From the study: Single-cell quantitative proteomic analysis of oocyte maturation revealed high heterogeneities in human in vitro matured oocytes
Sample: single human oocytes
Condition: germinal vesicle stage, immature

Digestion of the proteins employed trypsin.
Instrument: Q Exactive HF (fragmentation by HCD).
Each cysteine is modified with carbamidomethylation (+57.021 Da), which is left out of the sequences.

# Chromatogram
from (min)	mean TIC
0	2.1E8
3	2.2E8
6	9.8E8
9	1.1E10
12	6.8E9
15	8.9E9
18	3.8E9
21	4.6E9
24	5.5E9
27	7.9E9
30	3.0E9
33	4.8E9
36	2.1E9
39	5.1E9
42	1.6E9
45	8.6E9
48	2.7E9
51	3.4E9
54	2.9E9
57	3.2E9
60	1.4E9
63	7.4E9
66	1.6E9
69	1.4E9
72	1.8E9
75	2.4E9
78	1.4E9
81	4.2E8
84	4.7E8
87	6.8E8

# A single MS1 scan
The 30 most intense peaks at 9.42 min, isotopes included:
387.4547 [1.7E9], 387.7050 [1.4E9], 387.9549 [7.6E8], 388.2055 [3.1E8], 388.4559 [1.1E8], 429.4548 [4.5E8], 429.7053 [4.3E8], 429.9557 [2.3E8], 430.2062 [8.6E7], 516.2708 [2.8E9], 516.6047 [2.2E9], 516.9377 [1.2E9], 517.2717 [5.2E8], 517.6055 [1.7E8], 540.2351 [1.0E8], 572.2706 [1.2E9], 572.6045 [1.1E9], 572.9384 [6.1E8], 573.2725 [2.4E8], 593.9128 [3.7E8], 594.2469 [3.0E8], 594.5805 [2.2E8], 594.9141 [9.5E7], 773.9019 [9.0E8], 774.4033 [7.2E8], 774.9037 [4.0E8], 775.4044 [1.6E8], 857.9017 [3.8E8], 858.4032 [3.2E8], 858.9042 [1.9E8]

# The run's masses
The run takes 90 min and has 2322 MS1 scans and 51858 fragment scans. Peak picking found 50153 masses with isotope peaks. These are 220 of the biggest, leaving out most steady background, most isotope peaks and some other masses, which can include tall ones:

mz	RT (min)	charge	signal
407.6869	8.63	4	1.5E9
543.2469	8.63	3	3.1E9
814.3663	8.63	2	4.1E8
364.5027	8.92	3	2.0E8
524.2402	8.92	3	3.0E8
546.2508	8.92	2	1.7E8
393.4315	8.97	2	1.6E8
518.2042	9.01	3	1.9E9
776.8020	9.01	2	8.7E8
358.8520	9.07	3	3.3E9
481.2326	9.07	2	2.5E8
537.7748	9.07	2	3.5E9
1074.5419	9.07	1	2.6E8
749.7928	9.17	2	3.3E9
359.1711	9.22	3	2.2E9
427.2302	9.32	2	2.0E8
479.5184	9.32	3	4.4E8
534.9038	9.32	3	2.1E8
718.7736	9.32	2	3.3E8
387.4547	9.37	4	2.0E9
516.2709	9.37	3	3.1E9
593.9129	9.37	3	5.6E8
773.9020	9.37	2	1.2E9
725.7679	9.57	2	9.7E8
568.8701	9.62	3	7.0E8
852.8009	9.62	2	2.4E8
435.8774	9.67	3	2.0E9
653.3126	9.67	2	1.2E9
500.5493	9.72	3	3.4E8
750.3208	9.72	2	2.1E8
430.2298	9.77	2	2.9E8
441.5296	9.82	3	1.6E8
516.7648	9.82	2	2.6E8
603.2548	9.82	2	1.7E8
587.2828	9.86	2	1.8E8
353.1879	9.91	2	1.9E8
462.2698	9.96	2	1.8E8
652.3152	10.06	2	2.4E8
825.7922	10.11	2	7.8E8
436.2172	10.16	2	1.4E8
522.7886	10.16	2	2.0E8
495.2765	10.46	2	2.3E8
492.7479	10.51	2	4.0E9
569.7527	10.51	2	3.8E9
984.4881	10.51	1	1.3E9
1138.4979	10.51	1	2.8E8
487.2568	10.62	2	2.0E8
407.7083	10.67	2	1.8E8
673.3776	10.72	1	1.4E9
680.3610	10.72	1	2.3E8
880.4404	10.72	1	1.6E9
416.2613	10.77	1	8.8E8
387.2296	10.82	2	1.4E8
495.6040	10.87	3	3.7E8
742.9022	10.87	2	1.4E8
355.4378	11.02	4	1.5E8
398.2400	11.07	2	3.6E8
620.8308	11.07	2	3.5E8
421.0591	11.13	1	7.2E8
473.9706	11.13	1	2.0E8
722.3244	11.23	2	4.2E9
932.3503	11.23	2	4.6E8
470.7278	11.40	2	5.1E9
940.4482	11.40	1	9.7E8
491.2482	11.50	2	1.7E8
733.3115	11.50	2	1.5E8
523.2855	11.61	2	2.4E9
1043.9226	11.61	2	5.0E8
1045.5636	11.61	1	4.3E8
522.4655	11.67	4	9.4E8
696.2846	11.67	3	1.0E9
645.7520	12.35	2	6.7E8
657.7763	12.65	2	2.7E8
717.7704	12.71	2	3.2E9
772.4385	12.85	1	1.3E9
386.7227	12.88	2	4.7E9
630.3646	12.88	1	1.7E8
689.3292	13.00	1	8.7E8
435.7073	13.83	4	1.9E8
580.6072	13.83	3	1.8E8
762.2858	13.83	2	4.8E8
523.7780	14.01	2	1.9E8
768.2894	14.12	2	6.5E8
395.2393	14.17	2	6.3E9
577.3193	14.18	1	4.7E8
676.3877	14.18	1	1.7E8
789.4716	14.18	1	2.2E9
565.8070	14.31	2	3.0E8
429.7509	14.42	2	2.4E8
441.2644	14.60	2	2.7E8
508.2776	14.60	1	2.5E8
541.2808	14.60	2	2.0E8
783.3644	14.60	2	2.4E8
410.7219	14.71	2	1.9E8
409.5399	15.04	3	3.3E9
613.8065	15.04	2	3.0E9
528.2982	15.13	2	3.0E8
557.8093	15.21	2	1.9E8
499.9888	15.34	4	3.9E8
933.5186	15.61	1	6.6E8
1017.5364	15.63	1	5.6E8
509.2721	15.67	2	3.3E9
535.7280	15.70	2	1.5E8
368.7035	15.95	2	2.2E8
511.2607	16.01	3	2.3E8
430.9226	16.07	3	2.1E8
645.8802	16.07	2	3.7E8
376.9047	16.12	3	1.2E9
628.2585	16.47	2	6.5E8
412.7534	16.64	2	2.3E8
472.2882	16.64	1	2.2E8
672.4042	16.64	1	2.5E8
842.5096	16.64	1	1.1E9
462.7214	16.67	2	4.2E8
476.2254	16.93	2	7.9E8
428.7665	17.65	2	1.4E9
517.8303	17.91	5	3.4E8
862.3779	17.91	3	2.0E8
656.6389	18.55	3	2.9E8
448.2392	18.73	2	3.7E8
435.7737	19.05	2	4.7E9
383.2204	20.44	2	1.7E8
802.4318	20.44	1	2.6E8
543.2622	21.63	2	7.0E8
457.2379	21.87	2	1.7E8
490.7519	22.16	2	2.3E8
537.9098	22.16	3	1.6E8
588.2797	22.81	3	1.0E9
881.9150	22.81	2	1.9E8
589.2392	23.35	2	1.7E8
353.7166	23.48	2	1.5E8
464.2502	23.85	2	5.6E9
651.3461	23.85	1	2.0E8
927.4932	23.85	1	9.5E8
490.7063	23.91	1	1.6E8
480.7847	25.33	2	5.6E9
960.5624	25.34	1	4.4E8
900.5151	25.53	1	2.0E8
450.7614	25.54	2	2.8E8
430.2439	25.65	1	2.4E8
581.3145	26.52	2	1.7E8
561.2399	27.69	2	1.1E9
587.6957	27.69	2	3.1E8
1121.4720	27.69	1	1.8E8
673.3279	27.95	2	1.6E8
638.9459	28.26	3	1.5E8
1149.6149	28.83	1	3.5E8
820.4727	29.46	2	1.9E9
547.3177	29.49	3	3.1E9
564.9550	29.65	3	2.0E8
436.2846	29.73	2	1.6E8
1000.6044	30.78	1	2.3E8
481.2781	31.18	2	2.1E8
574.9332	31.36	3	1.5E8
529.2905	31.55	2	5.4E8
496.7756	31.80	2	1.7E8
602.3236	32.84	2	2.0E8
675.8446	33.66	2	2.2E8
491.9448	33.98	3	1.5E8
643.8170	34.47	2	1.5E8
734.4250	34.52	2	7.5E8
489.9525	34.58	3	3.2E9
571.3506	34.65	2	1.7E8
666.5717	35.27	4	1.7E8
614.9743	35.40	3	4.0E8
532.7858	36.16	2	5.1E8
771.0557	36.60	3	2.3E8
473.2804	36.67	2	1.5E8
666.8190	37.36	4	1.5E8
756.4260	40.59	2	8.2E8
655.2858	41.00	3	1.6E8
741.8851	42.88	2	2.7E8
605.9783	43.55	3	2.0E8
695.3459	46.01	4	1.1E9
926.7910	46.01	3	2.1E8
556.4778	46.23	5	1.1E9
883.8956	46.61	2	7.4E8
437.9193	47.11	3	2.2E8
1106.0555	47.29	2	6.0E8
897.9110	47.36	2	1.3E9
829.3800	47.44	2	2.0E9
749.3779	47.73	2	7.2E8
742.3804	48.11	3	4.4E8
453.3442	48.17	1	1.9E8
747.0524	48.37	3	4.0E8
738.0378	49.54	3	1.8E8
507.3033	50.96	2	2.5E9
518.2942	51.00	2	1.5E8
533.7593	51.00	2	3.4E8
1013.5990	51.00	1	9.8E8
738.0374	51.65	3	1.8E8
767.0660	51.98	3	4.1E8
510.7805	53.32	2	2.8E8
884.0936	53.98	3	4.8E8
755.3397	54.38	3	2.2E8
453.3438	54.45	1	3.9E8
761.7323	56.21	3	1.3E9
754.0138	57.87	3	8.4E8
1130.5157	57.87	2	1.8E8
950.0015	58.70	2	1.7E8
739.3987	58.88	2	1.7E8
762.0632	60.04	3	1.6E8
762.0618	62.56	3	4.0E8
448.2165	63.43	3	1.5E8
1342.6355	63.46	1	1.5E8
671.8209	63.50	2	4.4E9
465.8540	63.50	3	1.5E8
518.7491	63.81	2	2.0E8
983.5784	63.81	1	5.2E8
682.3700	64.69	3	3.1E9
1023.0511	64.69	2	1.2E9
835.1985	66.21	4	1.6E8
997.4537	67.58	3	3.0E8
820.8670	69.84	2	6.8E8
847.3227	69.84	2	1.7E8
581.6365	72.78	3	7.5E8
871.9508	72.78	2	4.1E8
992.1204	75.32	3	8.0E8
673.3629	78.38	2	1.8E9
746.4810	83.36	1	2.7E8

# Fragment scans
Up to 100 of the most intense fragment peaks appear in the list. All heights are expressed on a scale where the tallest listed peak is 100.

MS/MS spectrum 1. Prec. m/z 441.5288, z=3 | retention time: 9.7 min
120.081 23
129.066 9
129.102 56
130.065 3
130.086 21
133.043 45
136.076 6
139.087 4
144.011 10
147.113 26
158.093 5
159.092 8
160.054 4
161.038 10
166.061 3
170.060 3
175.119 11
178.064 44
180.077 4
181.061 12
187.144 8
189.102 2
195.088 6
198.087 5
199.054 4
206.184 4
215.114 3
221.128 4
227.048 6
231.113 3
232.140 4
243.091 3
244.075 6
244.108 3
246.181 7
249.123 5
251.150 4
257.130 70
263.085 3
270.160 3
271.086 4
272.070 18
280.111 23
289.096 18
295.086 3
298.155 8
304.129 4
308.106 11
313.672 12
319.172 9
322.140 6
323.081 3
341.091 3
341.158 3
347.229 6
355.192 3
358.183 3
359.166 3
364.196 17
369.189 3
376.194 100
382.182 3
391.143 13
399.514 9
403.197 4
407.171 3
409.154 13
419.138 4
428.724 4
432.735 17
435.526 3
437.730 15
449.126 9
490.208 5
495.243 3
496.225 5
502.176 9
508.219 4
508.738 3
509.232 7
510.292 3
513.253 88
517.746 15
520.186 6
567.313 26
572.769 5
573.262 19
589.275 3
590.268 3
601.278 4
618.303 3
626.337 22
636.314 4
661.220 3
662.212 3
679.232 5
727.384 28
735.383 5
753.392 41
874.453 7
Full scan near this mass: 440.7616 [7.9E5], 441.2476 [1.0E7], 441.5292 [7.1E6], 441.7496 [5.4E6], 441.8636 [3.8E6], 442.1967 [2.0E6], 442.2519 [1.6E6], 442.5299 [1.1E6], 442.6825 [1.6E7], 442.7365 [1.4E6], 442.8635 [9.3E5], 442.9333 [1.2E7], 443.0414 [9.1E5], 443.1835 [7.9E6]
Peak identities: y1+ (175.119), y2+ (232.140), y3+ (319.172), y4+ (376.194), y5+ (513.253), y5++ (257.130), y6+ (626.337), y6++ (313.672), y7+ (727.384), y7++ (364.196), y8+ (874.453), y8++ (437.730), y9++ (517.746), b2+ (289.096), b3+ (449.126), y1-NH3+ (158.093), y2-NH3+ (215.114), y4-H2O+ (358.183), y4-NH3+ (359.166), y5-H2O+ (495.243), y5-NH3+ (496.225), y7-H2O++ (355.192), y8-H2O++ (428.724), y9-H2O++ (508.738), y9-NH3++ (509.232), y10-H2O++ (572.769), y10-NH3++ (573.262), b2-H2O+ (271.086), b2-NH3+ (272.070), b5-H2O+ (679.232), a1+ (133.043), precursor-H2O+++ (435.526), int(HG) (195.088), int(FT-CO) (221.128), int(FT-H2O) (231.113), int(FT) (249.123), int(IH) (251.150), int(CF-CO) (280.111), int(CF) (308.106), int(CFT-H2O) (391.143), int(CFT) (409.154), immonium F (120.081)
Call: CQCFTIHGSGR
P(correct): 99%
Alternative assignments: -
Protein: Inactive protein-arginine deiminase type-6 (PADI6, Q6TGC4)
Probable co-eluting peptide: KWGYTVK, 2+, precursor 441.25. Ions: y1+ (147.113), y2+ (246.181), y3+ (347.229), y4+ (510.292), y5+ (567.313), b5+ (636.314), b6+ (735.383), y6+ (753.392)

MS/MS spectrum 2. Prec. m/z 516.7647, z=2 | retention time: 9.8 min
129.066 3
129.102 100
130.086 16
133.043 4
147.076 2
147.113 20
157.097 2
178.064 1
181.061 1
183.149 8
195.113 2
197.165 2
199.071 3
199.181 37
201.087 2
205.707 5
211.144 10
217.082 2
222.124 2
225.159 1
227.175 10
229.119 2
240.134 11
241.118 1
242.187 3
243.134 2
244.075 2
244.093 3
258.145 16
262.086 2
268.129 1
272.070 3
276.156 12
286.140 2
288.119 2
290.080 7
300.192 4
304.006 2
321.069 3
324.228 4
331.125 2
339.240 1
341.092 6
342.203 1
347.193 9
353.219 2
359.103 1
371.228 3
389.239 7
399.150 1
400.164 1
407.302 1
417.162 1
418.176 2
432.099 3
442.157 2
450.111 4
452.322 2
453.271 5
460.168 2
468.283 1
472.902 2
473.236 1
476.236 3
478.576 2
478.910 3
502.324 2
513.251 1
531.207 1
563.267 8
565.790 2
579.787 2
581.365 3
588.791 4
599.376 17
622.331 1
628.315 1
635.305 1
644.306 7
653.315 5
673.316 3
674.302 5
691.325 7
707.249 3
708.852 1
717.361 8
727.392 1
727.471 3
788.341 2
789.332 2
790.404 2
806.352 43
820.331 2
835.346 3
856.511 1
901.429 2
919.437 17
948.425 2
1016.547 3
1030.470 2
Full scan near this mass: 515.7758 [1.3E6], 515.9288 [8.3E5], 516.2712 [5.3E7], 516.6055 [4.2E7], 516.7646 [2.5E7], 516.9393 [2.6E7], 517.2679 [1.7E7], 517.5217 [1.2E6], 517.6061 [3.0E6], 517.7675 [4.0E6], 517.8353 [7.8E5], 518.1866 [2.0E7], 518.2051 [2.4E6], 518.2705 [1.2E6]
Peak identities: y1+ (147.113), y2+ (276.156), y3+ (347.193), y4+ (476.236), y5+ (563.267), y6+ (691.325), y7+ (806.352), y8+ (919.437), b2+ (227.175), b3+ (342.203), y1-H2O+ (129.102), y1-NH3+ (130.086), y2-H2O+ (258.145), y6-H2O+ (673.316), y6-NH3+ (674.302), y7-H2O+ (788.341), y7-NH3+ (789.332), y8-H2O+ (901.429), a2+ (199.181), int(SEA) (288.119), int(DQS) (331.125), int(SEAE) (417.162), int(DQSE) (460.168)
Call: ILDQSEAEK
P(correct): 99%
Alternative assignments: -
Protein: Major vault protein (MVP, Q14764)
Probable co-eluting peptide: LKECCEKPLLEK, 3+, precursor 516.27. Ions: b2+ (242.187), b3+ (371.228), y3+ (389.239), y4+ (502.324), y5+ (599.376), y6+ (727.471), b6+ (820.331), y7+ (856.511), b7+ (948.425), y8+ (1016.547)

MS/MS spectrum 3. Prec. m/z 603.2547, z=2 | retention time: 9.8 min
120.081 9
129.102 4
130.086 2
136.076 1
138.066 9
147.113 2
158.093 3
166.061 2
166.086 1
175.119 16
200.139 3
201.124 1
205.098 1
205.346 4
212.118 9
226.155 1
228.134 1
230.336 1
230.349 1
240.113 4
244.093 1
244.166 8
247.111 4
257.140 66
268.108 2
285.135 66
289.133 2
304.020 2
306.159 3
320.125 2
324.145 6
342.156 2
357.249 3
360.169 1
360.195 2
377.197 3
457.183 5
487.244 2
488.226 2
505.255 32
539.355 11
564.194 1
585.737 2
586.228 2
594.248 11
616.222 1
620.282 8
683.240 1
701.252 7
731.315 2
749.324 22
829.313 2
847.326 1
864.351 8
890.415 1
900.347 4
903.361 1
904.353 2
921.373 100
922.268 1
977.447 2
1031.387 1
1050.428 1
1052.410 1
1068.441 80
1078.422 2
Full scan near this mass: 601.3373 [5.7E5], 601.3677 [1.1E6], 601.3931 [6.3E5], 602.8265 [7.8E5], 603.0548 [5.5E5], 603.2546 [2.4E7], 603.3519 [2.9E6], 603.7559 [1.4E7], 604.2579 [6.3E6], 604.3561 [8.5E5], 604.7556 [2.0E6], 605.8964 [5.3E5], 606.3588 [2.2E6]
Peak identities: y1+ (175.119), y2+ (306.159), y3+ (377.197), y4+ (505.255), y5+ (620.282), y6+ (749.324), y7+ (864.351), y8+ (921.373), y9+ (1068.441), b2+ (285.135), b3+ (342.156), b4+ (457.183), b5+ (586.228), b6+ (701.252), b7+ (829.313), b8+ (900.347), b9+ (1031.387), y1-NH3+ (158.093), y2-NH3+ (289.133), y3-NH3+ (360.169), y4-H2O+ (487.244), y4-NH3+ (488.226), y6-H2O+ (731.315), y7-NH3+ (847.326), y8-H2O+ (903.361), y8-NH3+ (904.353), y9-H2O+ (1050.428), b3-H2O+ (324.145), b6-H2O+ (683.240), a2+ (257.140), precursor-H2O++ (594.248), int(FG) (205.098), int(DQ) (244.093), int(FGD) (320.125), immonium F (120.081)
Call: HFGDEDQAMR
P(correct): 99%
Alternative assignments: -
Protein: NACHT, LRR and PYD domains-containing protein 2 (NLRP2, Q9NX02) (or a close relative)

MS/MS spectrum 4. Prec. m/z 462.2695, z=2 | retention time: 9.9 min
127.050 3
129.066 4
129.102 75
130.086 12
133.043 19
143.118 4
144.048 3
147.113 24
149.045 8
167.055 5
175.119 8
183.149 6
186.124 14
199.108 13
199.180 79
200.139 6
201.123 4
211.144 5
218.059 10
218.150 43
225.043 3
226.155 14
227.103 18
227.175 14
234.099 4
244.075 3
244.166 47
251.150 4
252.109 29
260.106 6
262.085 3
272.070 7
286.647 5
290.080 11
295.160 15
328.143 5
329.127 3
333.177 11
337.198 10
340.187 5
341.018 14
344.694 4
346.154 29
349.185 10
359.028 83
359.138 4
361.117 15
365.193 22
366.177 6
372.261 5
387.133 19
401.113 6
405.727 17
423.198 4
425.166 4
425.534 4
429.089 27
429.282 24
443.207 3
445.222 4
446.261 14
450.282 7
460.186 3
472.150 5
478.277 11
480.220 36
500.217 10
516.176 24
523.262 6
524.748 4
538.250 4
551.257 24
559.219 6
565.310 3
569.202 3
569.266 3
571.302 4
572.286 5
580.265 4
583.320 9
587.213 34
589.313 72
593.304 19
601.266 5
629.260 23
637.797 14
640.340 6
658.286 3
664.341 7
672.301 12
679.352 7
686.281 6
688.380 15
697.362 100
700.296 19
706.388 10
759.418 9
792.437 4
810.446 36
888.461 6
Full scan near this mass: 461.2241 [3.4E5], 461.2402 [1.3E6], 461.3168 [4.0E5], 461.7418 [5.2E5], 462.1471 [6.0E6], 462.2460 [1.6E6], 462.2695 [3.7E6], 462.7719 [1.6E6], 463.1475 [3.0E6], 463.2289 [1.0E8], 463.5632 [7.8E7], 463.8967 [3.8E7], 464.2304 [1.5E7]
Peak identities: y1+ (147.113), y2+ (218.150), y3+ (333.177), y4+ (446.261), y5+ (583.320), y6+ (640.340), y7+ (697.362), y7++ (349.185), y8+ (810.446), y8++ (405.727), b2+ (227.175), b5+ (478.277), b7+ (706.388), y1-H2O+ (129.102), y1-NH3+ (130.086), y2-H2O+ (200.139), y2-NH3+ (201.123), y5-H2O+ (565.310), y7-H2O+ (679.352), y8-H2O+ (792.437), b7-H2O+ (688.380), b7-H2O++ (344.694), b8-H2O+ (759.418), a2+ (199.180), a5+ (450.282), int(GGH) (252.109), int(LGGH) (365.193), int(HLD) (366.177), int(GHLD) (423.198)
Call: ILGGHLDAK
P(correct): 99%
Alternative assignments: -
Protein: Haptoglobin (HP, P00738) (or a close relative)
Probable co-eluting peptide: LPECEAVCGKPK, 3+, precursor 463.23. Ions: b2+ (211.144), y2+ (244.166), b3+ (340.187), y3+ (372.261), y4+ (429.282), b4+ (500.217), y5+ (589.313), b5+ (629.260), b6+ (700.296), y8+ (888.461)

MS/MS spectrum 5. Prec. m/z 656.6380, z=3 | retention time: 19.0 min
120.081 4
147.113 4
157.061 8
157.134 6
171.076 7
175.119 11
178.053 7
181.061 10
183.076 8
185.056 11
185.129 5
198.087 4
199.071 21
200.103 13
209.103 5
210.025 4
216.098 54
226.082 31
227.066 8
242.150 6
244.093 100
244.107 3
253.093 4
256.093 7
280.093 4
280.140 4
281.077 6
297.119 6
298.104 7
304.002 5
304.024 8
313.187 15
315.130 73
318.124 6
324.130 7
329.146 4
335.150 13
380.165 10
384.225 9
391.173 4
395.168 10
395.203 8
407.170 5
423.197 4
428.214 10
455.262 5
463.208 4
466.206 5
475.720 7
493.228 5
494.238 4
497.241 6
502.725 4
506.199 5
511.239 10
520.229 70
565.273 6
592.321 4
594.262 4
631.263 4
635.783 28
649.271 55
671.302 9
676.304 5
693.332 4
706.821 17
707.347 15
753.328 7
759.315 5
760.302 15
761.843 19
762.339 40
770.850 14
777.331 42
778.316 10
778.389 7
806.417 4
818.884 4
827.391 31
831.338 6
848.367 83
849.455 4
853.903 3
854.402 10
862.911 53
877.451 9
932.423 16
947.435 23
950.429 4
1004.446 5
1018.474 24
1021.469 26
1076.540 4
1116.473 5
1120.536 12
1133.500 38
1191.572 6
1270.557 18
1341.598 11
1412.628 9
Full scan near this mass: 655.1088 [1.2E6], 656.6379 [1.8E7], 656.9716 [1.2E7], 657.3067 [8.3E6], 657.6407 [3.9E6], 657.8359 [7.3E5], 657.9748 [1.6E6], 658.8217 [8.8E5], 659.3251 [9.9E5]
Peak identities: y1+ (175.119), y2+ (335.150), y3+ (463.208), y4+ (520.229), y5+ (649.271), y6+ (777.331), y7+ (848.367), y8+ (947.435), y9+ (1018.474), y10+ (1133.500), y11+ (1270.557), y11++ (635.783), y12+ (1341.598), y12++ (671.302), y13+ (1412.628), y13++ (706.821), y14++ (770.850), y15++ (827.391), y16++ (862.911), b2+ (244.093), b3+ (315.130), b4+ (428.214), b9+ (950.429), b9++ (475.720), b10+ (1021.469), b10++ (511.239), b11+ (1120.536), b12+ (1191.572), y2-NH3+ (318.124), y5-H2O+ (631.263), y6-H2O+ (759.315), y6-NH3+ (760.302), y6-H2O++ (380.165), y7-NH3+ (831.338), y10-NH3+ (1116.473), y14-H2O++ (761.843), y14-NH3++ (762.339), y15-NH3++ (818.884), y16-H2O++ (853.903), y16-NH3++ (854.402), b2-H2O+ (226.082), b2-NH3+ (227.066), b3-H2O+ (297.119), b3-NH3+ (298.104), b9-H2O+ (932.423), b10-NH3+ (1004.446), b10-NH3++ (502.725), a2+ (216.098), int(AI-CO) (157.134), int(AI) (185.129), int(QA) (200.103), int(AH) (209.103), int(IQ) (242.150), int(HD) (253.093), int(AAH) (280.140), int(AIQ) (313.187), int(AHD) (324.130), int(AQE) (329.146), int(AIQA) (384.225), int(AAHD) (395.168), int(HDAV) (423.197)
Call: NEAIQAAHDAVAQEGQCR
P(correct): 99%
Alternative assignments: -
Protein: Ubiquitin carboxyl-terminal hydrolase isozyme L1 (UCHL1, P09936)

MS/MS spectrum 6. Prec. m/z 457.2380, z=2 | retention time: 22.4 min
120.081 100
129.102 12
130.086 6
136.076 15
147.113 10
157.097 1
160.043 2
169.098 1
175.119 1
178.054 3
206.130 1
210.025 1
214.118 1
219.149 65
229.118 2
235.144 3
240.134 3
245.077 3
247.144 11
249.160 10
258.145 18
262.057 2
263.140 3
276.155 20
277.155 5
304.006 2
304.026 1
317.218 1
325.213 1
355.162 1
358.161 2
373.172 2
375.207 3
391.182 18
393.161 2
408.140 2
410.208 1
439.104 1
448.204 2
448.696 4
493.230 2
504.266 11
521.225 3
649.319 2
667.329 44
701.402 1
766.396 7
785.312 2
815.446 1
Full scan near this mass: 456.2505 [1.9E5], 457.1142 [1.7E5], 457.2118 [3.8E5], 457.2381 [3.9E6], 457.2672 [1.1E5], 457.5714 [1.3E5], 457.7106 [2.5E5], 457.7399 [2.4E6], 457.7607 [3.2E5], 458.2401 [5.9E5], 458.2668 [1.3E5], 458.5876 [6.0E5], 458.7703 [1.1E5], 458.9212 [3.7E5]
Peak identities: y1+ (147.113), y2+ (276.155), y3+ (391.182), y4+ (504.266), y5+ (667.329), y6+ (766.396), b2+ (247.144), b3+ (410.208), y1-H2O+ (129.102), y1-NH3+ (130.086), y2-H2O+ (258.145), y3-H2O+ (373.172), y5-H2O+ (649.319), a2+ (219.149), int(LD) (229.118), int(VY-CO) (235.144), int(DE) (245.077), int(YL-CO) (249.160), int(VY) (263.140), int(YL) (277.155), int(LDE) (358.161), int(YLDE) (521.225), immonium F (120.081), immonium Y (136.076)
Call: FVYLDEK
P(correct): 99%
Alternative assignments: -
Protein: T-cell leukemia/lymphoma protein 1A (TCL1A, P56279)

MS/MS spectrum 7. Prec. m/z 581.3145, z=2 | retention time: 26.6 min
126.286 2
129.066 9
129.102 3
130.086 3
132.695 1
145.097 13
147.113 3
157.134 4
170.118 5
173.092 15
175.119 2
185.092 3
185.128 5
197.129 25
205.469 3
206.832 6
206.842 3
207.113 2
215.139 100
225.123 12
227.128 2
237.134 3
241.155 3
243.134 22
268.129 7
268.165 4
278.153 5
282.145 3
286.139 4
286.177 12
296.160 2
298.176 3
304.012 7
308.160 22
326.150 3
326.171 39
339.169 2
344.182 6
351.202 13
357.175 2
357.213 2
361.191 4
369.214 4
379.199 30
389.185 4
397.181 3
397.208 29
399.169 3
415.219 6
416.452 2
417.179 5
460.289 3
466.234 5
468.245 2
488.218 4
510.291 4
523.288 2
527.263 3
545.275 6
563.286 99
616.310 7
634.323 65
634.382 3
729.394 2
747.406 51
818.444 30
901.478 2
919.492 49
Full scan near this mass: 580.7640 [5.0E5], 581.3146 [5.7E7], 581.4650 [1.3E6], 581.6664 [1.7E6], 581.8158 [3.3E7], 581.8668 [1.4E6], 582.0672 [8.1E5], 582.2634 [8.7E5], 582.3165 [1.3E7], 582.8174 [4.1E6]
Peak identities: y1+ (147.113), y2+ (278.153), y3+ (379.199), y4+ (466.234), y5+ (563.286), y5++ (282.145), y6+ (634.323), y7+ (747.406), y8+ (818.444), y9+ (919.492), b2+ (243.134), b3+ (344.182), b4+ (415.219), y1-H2O+ (129.102), y1-NH3+ (130.086), y3-H2O+ (361.191), y5-H2O+ (545.275), y6-H2O+ (616.310), y7-H2O+ (729.394), y9-H2O+ (901.478), b2-H2O+ (225.123), b3-H2O+ (326.171), b4-H2O+ (397.208), b5-H2O+ (510.291), a2+ (215.139), int(TA-CO) (145.097), int(AL-CO) (157.134), int(TA) (173.092), int(PS) (185.092), int(AL) (185.128), int(PST-H2O) (268.129), int(ITA-H2O) (268.165), int(PST) (286.139), int(ITA) (286.177), int(APST) (357.175), int(TALA) (357.213), int(LAPS) (369.214), int(PSTM) (417.179)
Call: EITALAPSTMK
P(correct): 99%
Alternative assignments: -
Protein: Actin, cytoplasmic 2 (ACTG1, P63261) (or a close relative)

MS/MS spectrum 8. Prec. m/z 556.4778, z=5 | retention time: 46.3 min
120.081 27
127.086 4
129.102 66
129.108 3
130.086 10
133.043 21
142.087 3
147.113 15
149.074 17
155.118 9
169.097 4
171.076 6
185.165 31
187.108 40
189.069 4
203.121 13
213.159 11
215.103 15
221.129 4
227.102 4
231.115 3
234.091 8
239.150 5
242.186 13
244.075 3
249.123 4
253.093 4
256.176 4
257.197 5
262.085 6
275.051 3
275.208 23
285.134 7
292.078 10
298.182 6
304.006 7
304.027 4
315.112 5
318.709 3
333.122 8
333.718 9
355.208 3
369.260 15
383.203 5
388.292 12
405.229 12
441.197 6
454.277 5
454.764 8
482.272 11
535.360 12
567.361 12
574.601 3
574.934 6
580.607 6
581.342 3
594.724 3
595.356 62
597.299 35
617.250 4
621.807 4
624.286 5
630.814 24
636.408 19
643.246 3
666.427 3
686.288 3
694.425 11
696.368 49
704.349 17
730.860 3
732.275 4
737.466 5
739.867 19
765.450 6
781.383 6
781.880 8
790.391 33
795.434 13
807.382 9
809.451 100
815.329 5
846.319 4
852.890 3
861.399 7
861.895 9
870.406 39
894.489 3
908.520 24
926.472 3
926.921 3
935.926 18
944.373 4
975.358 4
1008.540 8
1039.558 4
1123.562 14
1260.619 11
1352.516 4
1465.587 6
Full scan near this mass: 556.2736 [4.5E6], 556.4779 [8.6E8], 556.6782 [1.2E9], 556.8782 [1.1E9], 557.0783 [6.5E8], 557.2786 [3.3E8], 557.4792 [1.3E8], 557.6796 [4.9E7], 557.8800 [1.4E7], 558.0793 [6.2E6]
Peak identities: y1+ (147.113), y2+ (275.208), y3+ (388.292), y4+ (535.360), y5+ (636.408), y5++ (318.709), y6+ (765.450), y7+ (894.489), y8+ (1008.540), y9+ (1123.562), y10+ (1260.619), y10++ (630.814), y11++ (704.349), y12++ (739.867), y13++ (790.391), y14++ (870.406), y14+++ (580.607), y15++ (935.926), y15+++ (624.286), b2+ (213.159), b3+ (369.260), b5+ (595.356), b5++ (298.182), b6+ (694.425), b7+ (809.451), b7++ (405.229), b8+ (908.520), b8++ (454.764), b9+ (1039.558), y1-H2O+ (129.102), y1-NH3+ (130.086), y2-H2O+ (257.197), y10-H2O++ (621.807), y12-H2O++ (730.860), y13-H2O++ (781.383), y13-NH3++ (781.880), y14-H2O++ (861.399), y14-NH3++ (861.895), y15-H2O++ (926.921), a2+ (185.165), a5+ (567.361), a6+ (666.427), int(VD-CO) (187.108), int(VM-CO) (203.121), int(VD) (215.103), int(TF-CO) (221.129), int(PE) (227.102), int(VM) (231.115), int(CT-CO) (234.091), int(LK) (242.186), int(CT-H2O) (244.075), int(TF) (249.123), int(HD) (253.093), int(VR) (256.176), int(CT) (262.085), int(FH) (285.134), int(MC) (292.078), int(CTA-H2O) (315.112), int(CTA) (333.122), int(RPE) (383.203), int(PEVD) (441.197), int(VRPE) (482.272), immonium F (120.081), immonium C(cam) (133.043)
Call: LVRPEVDVMCTAFHDNEETFLKK
P(correct): 99%
Alternative assignments: -
Protein: Albumin (ALB, P02768)

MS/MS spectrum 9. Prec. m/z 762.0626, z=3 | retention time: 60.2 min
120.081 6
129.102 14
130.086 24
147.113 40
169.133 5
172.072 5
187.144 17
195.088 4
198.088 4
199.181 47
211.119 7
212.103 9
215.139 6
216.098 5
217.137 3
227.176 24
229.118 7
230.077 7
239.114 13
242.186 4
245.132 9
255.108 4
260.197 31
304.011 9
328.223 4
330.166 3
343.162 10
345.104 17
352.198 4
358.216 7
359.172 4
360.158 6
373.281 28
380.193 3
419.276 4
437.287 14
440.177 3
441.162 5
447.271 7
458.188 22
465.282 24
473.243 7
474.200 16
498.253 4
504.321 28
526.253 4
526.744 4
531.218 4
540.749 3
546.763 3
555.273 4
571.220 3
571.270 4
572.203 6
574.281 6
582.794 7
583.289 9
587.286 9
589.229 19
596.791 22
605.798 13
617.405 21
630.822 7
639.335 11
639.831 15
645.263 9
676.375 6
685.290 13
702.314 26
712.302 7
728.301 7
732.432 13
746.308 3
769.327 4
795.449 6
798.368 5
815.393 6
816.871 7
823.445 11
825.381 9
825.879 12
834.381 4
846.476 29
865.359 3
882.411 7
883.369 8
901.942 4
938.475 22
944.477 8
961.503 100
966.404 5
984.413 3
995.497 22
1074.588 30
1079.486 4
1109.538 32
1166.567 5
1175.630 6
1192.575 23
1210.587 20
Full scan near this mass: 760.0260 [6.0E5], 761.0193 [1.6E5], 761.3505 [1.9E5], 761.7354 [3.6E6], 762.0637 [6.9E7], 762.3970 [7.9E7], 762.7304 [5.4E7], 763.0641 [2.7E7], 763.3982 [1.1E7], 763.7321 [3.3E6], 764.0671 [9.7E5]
Peak identities: y1+ (147.113), y2+ (260.197), y3+ (373.281), y3++ (187.144), y4+ (504.321), y5+ (617.405), y6+ (732.432), y7+ (846.476), y8+ (961.503), y9+ (1074.588), y10+ (1175.630), b2+ (227.176), b3+ (328.223), b4+ (465.282), b6+ (676.375), b7+ (823.445), b8+ (938.475), b9+ (995.497), b9++ (498.253), b10+ (1109.538), b10++ (555.273), b11+ (1210.587), b11++ (605.798), b15++ (834.381), y1-H2O+ (129.102), y1-NH3+ (130.086), y2-H2O+ (242.186), y8-NH3+ (944.477), y16-NH3++ (901.942), b4-H2O+ (447.271), b10-NH3++ (546.763), b11-H2O+ (1192.575), b11-H2O++ (596.791), b15-H2O++ (825.381), b15-NH3++ (825.879), b16-NH3++ (882.411), a2+ (199.181), a4+ (437.287), a7+ (795.449), int(GN) (172.072), int(NT-H2O) (198.088), int(TH-CO) (211.119), int(PN) (212.103), int(IT) (215.139), int(NT) (216.098), int(IM-CO) (217.137), int(LD) (229.118), int(DN) (230.077), int(TH) (239.114), int(IM) (245.132), int(TLD) (330.166), int(LDN) (343.162), int(DND) (345.104), int(ITH) (352.198), int(IML) (358.216), int(PNF) (359.172), int(DIM) (360.158), int(LDND) (458.188), int(DIML) (473.243), int(PNFN(deam)) (474.200), int(PNFN(deam)G) (531.218), int(PNFN(deam)GN) (645.263), immonium F (120.081)
Call: IITHPNFN(deam)GNTLDNDIMLIK
P(correct): 99%
Alternative assignments: -
Protein: Trypsin (P00761, Sus scrofa), a common contaminant

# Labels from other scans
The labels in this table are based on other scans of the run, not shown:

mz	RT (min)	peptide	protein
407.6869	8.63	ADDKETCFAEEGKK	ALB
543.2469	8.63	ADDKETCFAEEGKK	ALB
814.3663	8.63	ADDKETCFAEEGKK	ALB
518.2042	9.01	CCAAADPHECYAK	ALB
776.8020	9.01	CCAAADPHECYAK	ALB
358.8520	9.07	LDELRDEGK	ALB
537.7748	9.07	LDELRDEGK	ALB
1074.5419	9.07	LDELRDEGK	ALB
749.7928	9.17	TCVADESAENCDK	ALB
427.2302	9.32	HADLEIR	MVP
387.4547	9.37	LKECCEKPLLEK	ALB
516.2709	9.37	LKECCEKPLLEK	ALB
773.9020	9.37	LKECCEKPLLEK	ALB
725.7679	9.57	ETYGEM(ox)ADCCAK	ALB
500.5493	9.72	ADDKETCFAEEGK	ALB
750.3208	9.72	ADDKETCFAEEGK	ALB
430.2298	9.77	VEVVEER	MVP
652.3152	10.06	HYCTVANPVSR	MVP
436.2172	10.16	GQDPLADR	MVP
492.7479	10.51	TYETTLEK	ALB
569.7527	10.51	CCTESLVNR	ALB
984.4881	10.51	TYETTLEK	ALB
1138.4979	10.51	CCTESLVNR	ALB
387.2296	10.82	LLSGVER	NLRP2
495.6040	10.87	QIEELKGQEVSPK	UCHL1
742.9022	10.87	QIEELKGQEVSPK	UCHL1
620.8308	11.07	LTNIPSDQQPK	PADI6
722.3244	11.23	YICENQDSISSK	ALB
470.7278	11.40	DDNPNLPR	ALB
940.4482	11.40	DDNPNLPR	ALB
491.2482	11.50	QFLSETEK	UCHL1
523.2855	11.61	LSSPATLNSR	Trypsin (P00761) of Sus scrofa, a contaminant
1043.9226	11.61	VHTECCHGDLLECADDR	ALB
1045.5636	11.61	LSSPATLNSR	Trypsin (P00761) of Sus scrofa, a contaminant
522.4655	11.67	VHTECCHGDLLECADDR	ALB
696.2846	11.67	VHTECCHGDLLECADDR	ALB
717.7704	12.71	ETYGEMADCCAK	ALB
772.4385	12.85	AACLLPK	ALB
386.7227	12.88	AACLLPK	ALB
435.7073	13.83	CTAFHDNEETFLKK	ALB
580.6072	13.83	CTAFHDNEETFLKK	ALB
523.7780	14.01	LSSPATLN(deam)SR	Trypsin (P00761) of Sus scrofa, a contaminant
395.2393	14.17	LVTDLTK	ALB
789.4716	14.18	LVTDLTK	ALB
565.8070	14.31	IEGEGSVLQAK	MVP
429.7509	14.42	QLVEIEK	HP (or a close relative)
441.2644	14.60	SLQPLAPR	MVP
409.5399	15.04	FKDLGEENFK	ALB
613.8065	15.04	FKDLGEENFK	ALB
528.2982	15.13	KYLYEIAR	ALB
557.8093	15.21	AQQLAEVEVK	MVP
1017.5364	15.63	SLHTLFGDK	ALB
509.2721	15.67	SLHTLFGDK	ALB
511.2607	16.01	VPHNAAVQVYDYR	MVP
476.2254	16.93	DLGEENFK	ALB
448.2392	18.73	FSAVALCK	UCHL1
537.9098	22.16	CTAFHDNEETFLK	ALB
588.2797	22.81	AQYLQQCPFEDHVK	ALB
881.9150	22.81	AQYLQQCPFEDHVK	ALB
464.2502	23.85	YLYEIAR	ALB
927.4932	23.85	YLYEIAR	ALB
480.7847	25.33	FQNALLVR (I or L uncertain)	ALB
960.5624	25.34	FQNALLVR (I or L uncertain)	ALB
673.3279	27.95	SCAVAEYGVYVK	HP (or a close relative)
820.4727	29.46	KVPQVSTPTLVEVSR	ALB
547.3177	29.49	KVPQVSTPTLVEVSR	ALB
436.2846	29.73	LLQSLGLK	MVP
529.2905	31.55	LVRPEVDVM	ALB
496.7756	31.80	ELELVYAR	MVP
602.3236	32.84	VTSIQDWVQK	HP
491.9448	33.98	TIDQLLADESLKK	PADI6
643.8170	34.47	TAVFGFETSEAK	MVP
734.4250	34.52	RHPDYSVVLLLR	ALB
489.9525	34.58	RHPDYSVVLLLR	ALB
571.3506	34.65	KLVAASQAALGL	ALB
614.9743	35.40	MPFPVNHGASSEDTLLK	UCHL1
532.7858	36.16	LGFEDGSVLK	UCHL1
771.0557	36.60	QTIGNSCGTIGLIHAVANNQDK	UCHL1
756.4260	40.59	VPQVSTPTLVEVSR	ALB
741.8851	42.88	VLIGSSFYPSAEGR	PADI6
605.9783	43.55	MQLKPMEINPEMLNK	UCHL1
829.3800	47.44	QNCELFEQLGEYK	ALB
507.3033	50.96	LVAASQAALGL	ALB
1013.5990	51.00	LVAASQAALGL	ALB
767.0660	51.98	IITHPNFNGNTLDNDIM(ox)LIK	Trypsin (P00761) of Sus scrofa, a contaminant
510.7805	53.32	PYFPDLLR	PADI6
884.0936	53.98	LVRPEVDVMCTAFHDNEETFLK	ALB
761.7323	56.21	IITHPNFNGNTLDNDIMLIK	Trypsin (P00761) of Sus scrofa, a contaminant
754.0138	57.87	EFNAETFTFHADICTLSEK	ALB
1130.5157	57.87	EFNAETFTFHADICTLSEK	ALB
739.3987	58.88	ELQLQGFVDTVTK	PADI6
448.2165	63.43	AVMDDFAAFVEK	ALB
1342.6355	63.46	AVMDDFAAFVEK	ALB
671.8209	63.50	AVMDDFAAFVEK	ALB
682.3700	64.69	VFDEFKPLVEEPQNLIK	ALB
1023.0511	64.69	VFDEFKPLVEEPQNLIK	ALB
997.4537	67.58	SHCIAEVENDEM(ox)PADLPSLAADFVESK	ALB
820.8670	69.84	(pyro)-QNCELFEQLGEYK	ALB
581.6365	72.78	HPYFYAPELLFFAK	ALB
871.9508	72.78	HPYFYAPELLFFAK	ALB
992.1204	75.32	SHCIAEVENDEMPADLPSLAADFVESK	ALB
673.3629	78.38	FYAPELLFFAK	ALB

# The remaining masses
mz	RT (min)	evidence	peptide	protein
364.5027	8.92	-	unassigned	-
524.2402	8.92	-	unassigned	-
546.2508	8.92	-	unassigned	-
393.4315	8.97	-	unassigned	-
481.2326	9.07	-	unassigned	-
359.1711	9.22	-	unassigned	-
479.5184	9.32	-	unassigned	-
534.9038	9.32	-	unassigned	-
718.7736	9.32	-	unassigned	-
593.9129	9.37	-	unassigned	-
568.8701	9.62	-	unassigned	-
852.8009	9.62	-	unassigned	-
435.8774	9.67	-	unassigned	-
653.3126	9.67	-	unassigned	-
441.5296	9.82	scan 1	CQCFTIHGSGR	PADI6
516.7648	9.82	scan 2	ILDQSEAEK	MVP
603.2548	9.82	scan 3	HFGDEDQAMR	NLRP2 (or a close relative)
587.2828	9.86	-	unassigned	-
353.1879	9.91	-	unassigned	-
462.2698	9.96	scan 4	ILGGHLDAK	HP (or a close relative)
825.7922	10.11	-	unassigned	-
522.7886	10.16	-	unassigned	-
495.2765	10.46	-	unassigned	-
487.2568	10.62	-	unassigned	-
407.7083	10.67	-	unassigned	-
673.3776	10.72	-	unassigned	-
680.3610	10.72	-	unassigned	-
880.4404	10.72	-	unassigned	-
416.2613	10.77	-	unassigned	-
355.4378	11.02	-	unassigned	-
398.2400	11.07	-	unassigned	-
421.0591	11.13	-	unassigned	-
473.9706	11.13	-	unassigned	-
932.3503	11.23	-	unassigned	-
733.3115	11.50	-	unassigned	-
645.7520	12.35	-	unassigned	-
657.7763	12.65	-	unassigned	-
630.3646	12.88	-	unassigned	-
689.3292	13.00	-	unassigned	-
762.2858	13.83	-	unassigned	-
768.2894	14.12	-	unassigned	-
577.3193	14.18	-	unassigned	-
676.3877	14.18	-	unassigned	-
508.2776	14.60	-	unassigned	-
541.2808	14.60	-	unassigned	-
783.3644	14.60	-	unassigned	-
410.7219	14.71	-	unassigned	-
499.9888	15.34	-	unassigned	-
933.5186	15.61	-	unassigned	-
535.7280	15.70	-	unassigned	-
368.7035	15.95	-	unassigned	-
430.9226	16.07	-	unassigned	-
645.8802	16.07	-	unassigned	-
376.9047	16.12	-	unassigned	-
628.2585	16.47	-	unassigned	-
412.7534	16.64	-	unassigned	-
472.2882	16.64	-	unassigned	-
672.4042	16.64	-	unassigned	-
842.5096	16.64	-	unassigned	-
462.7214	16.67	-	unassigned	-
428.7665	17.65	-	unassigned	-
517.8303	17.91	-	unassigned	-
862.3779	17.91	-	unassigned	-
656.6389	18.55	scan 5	NEAIQAAHDAVAQEGQCR	UCHL1
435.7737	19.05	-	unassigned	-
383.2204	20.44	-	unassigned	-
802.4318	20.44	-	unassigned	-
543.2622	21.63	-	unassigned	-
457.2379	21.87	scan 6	FVYLDEK	TCL1A
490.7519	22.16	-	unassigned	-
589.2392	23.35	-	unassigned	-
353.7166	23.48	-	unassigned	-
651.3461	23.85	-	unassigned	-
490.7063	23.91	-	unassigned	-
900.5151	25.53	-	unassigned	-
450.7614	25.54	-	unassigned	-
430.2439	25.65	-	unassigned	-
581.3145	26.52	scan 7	EITALAPSTMK	ACTG1 (or a close relative)
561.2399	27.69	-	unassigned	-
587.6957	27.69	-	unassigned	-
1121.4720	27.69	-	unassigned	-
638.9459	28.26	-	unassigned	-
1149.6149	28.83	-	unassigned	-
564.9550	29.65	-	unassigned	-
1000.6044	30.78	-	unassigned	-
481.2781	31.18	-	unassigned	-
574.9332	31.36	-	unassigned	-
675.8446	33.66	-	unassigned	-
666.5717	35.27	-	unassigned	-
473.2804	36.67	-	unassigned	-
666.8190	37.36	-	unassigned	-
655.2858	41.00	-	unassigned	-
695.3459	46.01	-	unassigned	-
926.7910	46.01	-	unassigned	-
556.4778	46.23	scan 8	LVRPEVDVMCTAFHDNEETFLKK	ALB
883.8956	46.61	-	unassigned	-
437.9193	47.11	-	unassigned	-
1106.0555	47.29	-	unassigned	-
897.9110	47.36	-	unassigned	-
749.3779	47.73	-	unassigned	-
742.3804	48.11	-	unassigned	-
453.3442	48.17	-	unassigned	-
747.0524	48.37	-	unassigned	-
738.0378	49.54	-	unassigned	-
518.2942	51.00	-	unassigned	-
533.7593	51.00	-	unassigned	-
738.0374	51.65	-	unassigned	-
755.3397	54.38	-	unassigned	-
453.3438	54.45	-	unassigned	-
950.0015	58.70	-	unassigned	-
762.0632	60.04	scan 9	IITHPNFN(deam)GNTLDNDIMLIK	Trypsin (P00761) of Sus scrofa, a contaminant
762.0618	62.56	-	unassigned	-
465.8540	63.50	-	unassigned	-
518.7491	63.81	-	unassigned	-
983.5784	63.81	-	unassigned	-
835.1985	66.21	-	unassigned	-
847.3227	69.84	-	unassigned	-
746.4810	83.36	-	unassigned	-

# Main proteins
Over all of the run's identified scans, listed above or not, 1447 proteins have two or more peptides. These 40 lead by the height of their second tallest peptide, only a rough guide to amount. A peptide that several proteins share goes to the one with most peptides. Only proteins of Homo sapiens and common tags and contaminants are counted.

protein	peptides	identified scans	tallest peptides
Albumin (ALB, P02768)	229	1974	6.3E9 5.6E9 5.6E9
Trypsin (P00761, Sus scrofa), a common contaminant	41	243	6.0E9 2.4E9 1.9E9
Ubiquitin carboxyl-terminal hydrolase isozyme L1 (UCHL1, P09936)	36	134	5.1E8 4.0E8 3.9E8
Major vault protein (MVP, Q14764)	79	242	3.0E8 2.9E8 2.7E8
Inactive protein-arginine deiminase type-6 (PADI6, Q6TGC4)	63	223	3.5E8 2.8E8 2.7E8
Actin, cytoplasmic 2 (ACTG1, P63261)	38	115	2.2E8 2.1E8 1.7E8
Haptoglobin (HP, P00738)	38	112	2.4E8 2.0E8 1.8E8
NACHT, LRR and PYD domains-containing protein 2 (NLRP2, Q9NX02)	91	212	1.7E8 1.4E8 1.4E8
Heat shock protein HSP 90-alpha (HSP90AA1, P07900)	55	144	1.4E8 1.3E8 1.3E8
Endoplasmic reticulum chaperone BiP (HSPA5, P11021)	38	70	2.1E8 1.2E8 8.4E7
Aldo-keto reductase family 1 member B1 (AKR1B1, P15121)	18	46	1.3E8 1.2E8 8.1E7
T-cell leukemia/lymphoma protein 1A (TCL1A, P56279)	5	14	1.7E8 1.1E8 7.9E7
NACHT, LRR and PYD domains-containing protein 13 (NLRP13, Q86W25)	56	97	9.6E7 9.5E7 8.6E7
Ubiquitin-ribosomal protein eS31 fusion protein (RPS27A, P62979)	7	12	1.5E8 9.1E7 1.5E7
Elongation factor 1-alpha 1 (EEF1A1, P68104) (or a close relative)	23	41	8.8E7 8.8E7 5.9E7
Quinone oxidoreductase (CRYZ, Q08257)	19	39	9.4E7 7.6E7 7.0E7
Transducin-like enhancer protein 6 (TLE6, Q9H808)	32	66	7.8E7 7.2E7 5.6E7
60 kDa heat shock protein, mitochondrial (HSPD1, P10809)	31	41	7.3E7 7.2E7 5.2E7
NACHT, LRR and PYD domains-containing protein 7 (NLRP7, Q8WX94)	63	114	1.1E8 7.1E7 6.3E7
Adenosine 5'-monophosphoramidase HINT1 (HINT1, P49773)	11	23	7.5E7 7.1E7 1.8E7
10 kDa heat shock protein, mitochondrial (HSPE1, P61604)	10	17	6.9E7 6.6E7 3.4E7
Parkinson disease protein 7 (PARK7, Q99497)	19	32	7.6E7 6.4E7 6.0E7
Astacin-like metalloendopeptidase (ASTL, Q6HA08)	28	60	6.3E7 6.2E7 2.9E7
Heat shock cognate 71 kDa protein (HSPA8, P11142)	30	73	7.7E7 5.7E7 4.8E7
Ketimine reductase mu-crystallin (CRYM, Q14894)	17	31	6.0E7 5.7E7 5.0E7
NACHT, LRR and PYD domains-containing protein 5 (NLRP5, P59047)	55	134	6.8E7 5.6E7 5.5E7
Pyruvate kinase PKM (PKM, P14618)	44	73	8.9E7 5.5E7 5.1E7
Protein disulfide-isomerase A4 (PDIA4, P13667)	47	70	1.2E8 5.4E7 4.7E7
Galectin-1 (LGALS1, P09382)	12	27	6.1E7 5.4E7 4.8E7
KH domain-containing protein 3 (KHDC3L, Q587J8)	20	54	9.6E7 5.3E7 5.2E7
Glutathione S-transferase Mu 3 (GSTM3, P21266)	17	50	9.9E7 5.3E7 4.5E7
NACHT, LRR and PYD domains-containing protein 11 (NLRP11, P59045)	53	105	6.7E7 5.2E7 4.9E7
Glycogenin-1 (GYG1, P46976)	12	20	5.0E7 4.9E7 3.7E7
Protein disulfide-isomerase A3 (PDIA3, P30101)	40	64	5.5E7 4.7E7 4.5E7
Glucose-6-phosphate 1-dehydrogenase (G6PD, P11413)	39	59	5.8E7 4.7E7 4.0E7
Endoplasmin (HSP90B1, P14625)	51	86	5.8E7 4.6E7 4.4E7
ATPase family AAA domain-containing protein 3C (ATAD3C, Q5T2N8)	30	51	4.7E7 4.6E7 4.0E7
NACHT, LRR and PYD domains-containing protein 9 (NLRP9, Q7RTR0)	53	94	4.8E7 4.5E7 3.6E7
Glyceraldehyde-3-phosphate dehydrogenase (GAPDH, P04406)	21	50	6.8E7 4.5E7 4.0E7
Fructose-bisphosphate aldolase A (ALDOA, P04075)	27	35	4.6E7 4.1E7 2.7E7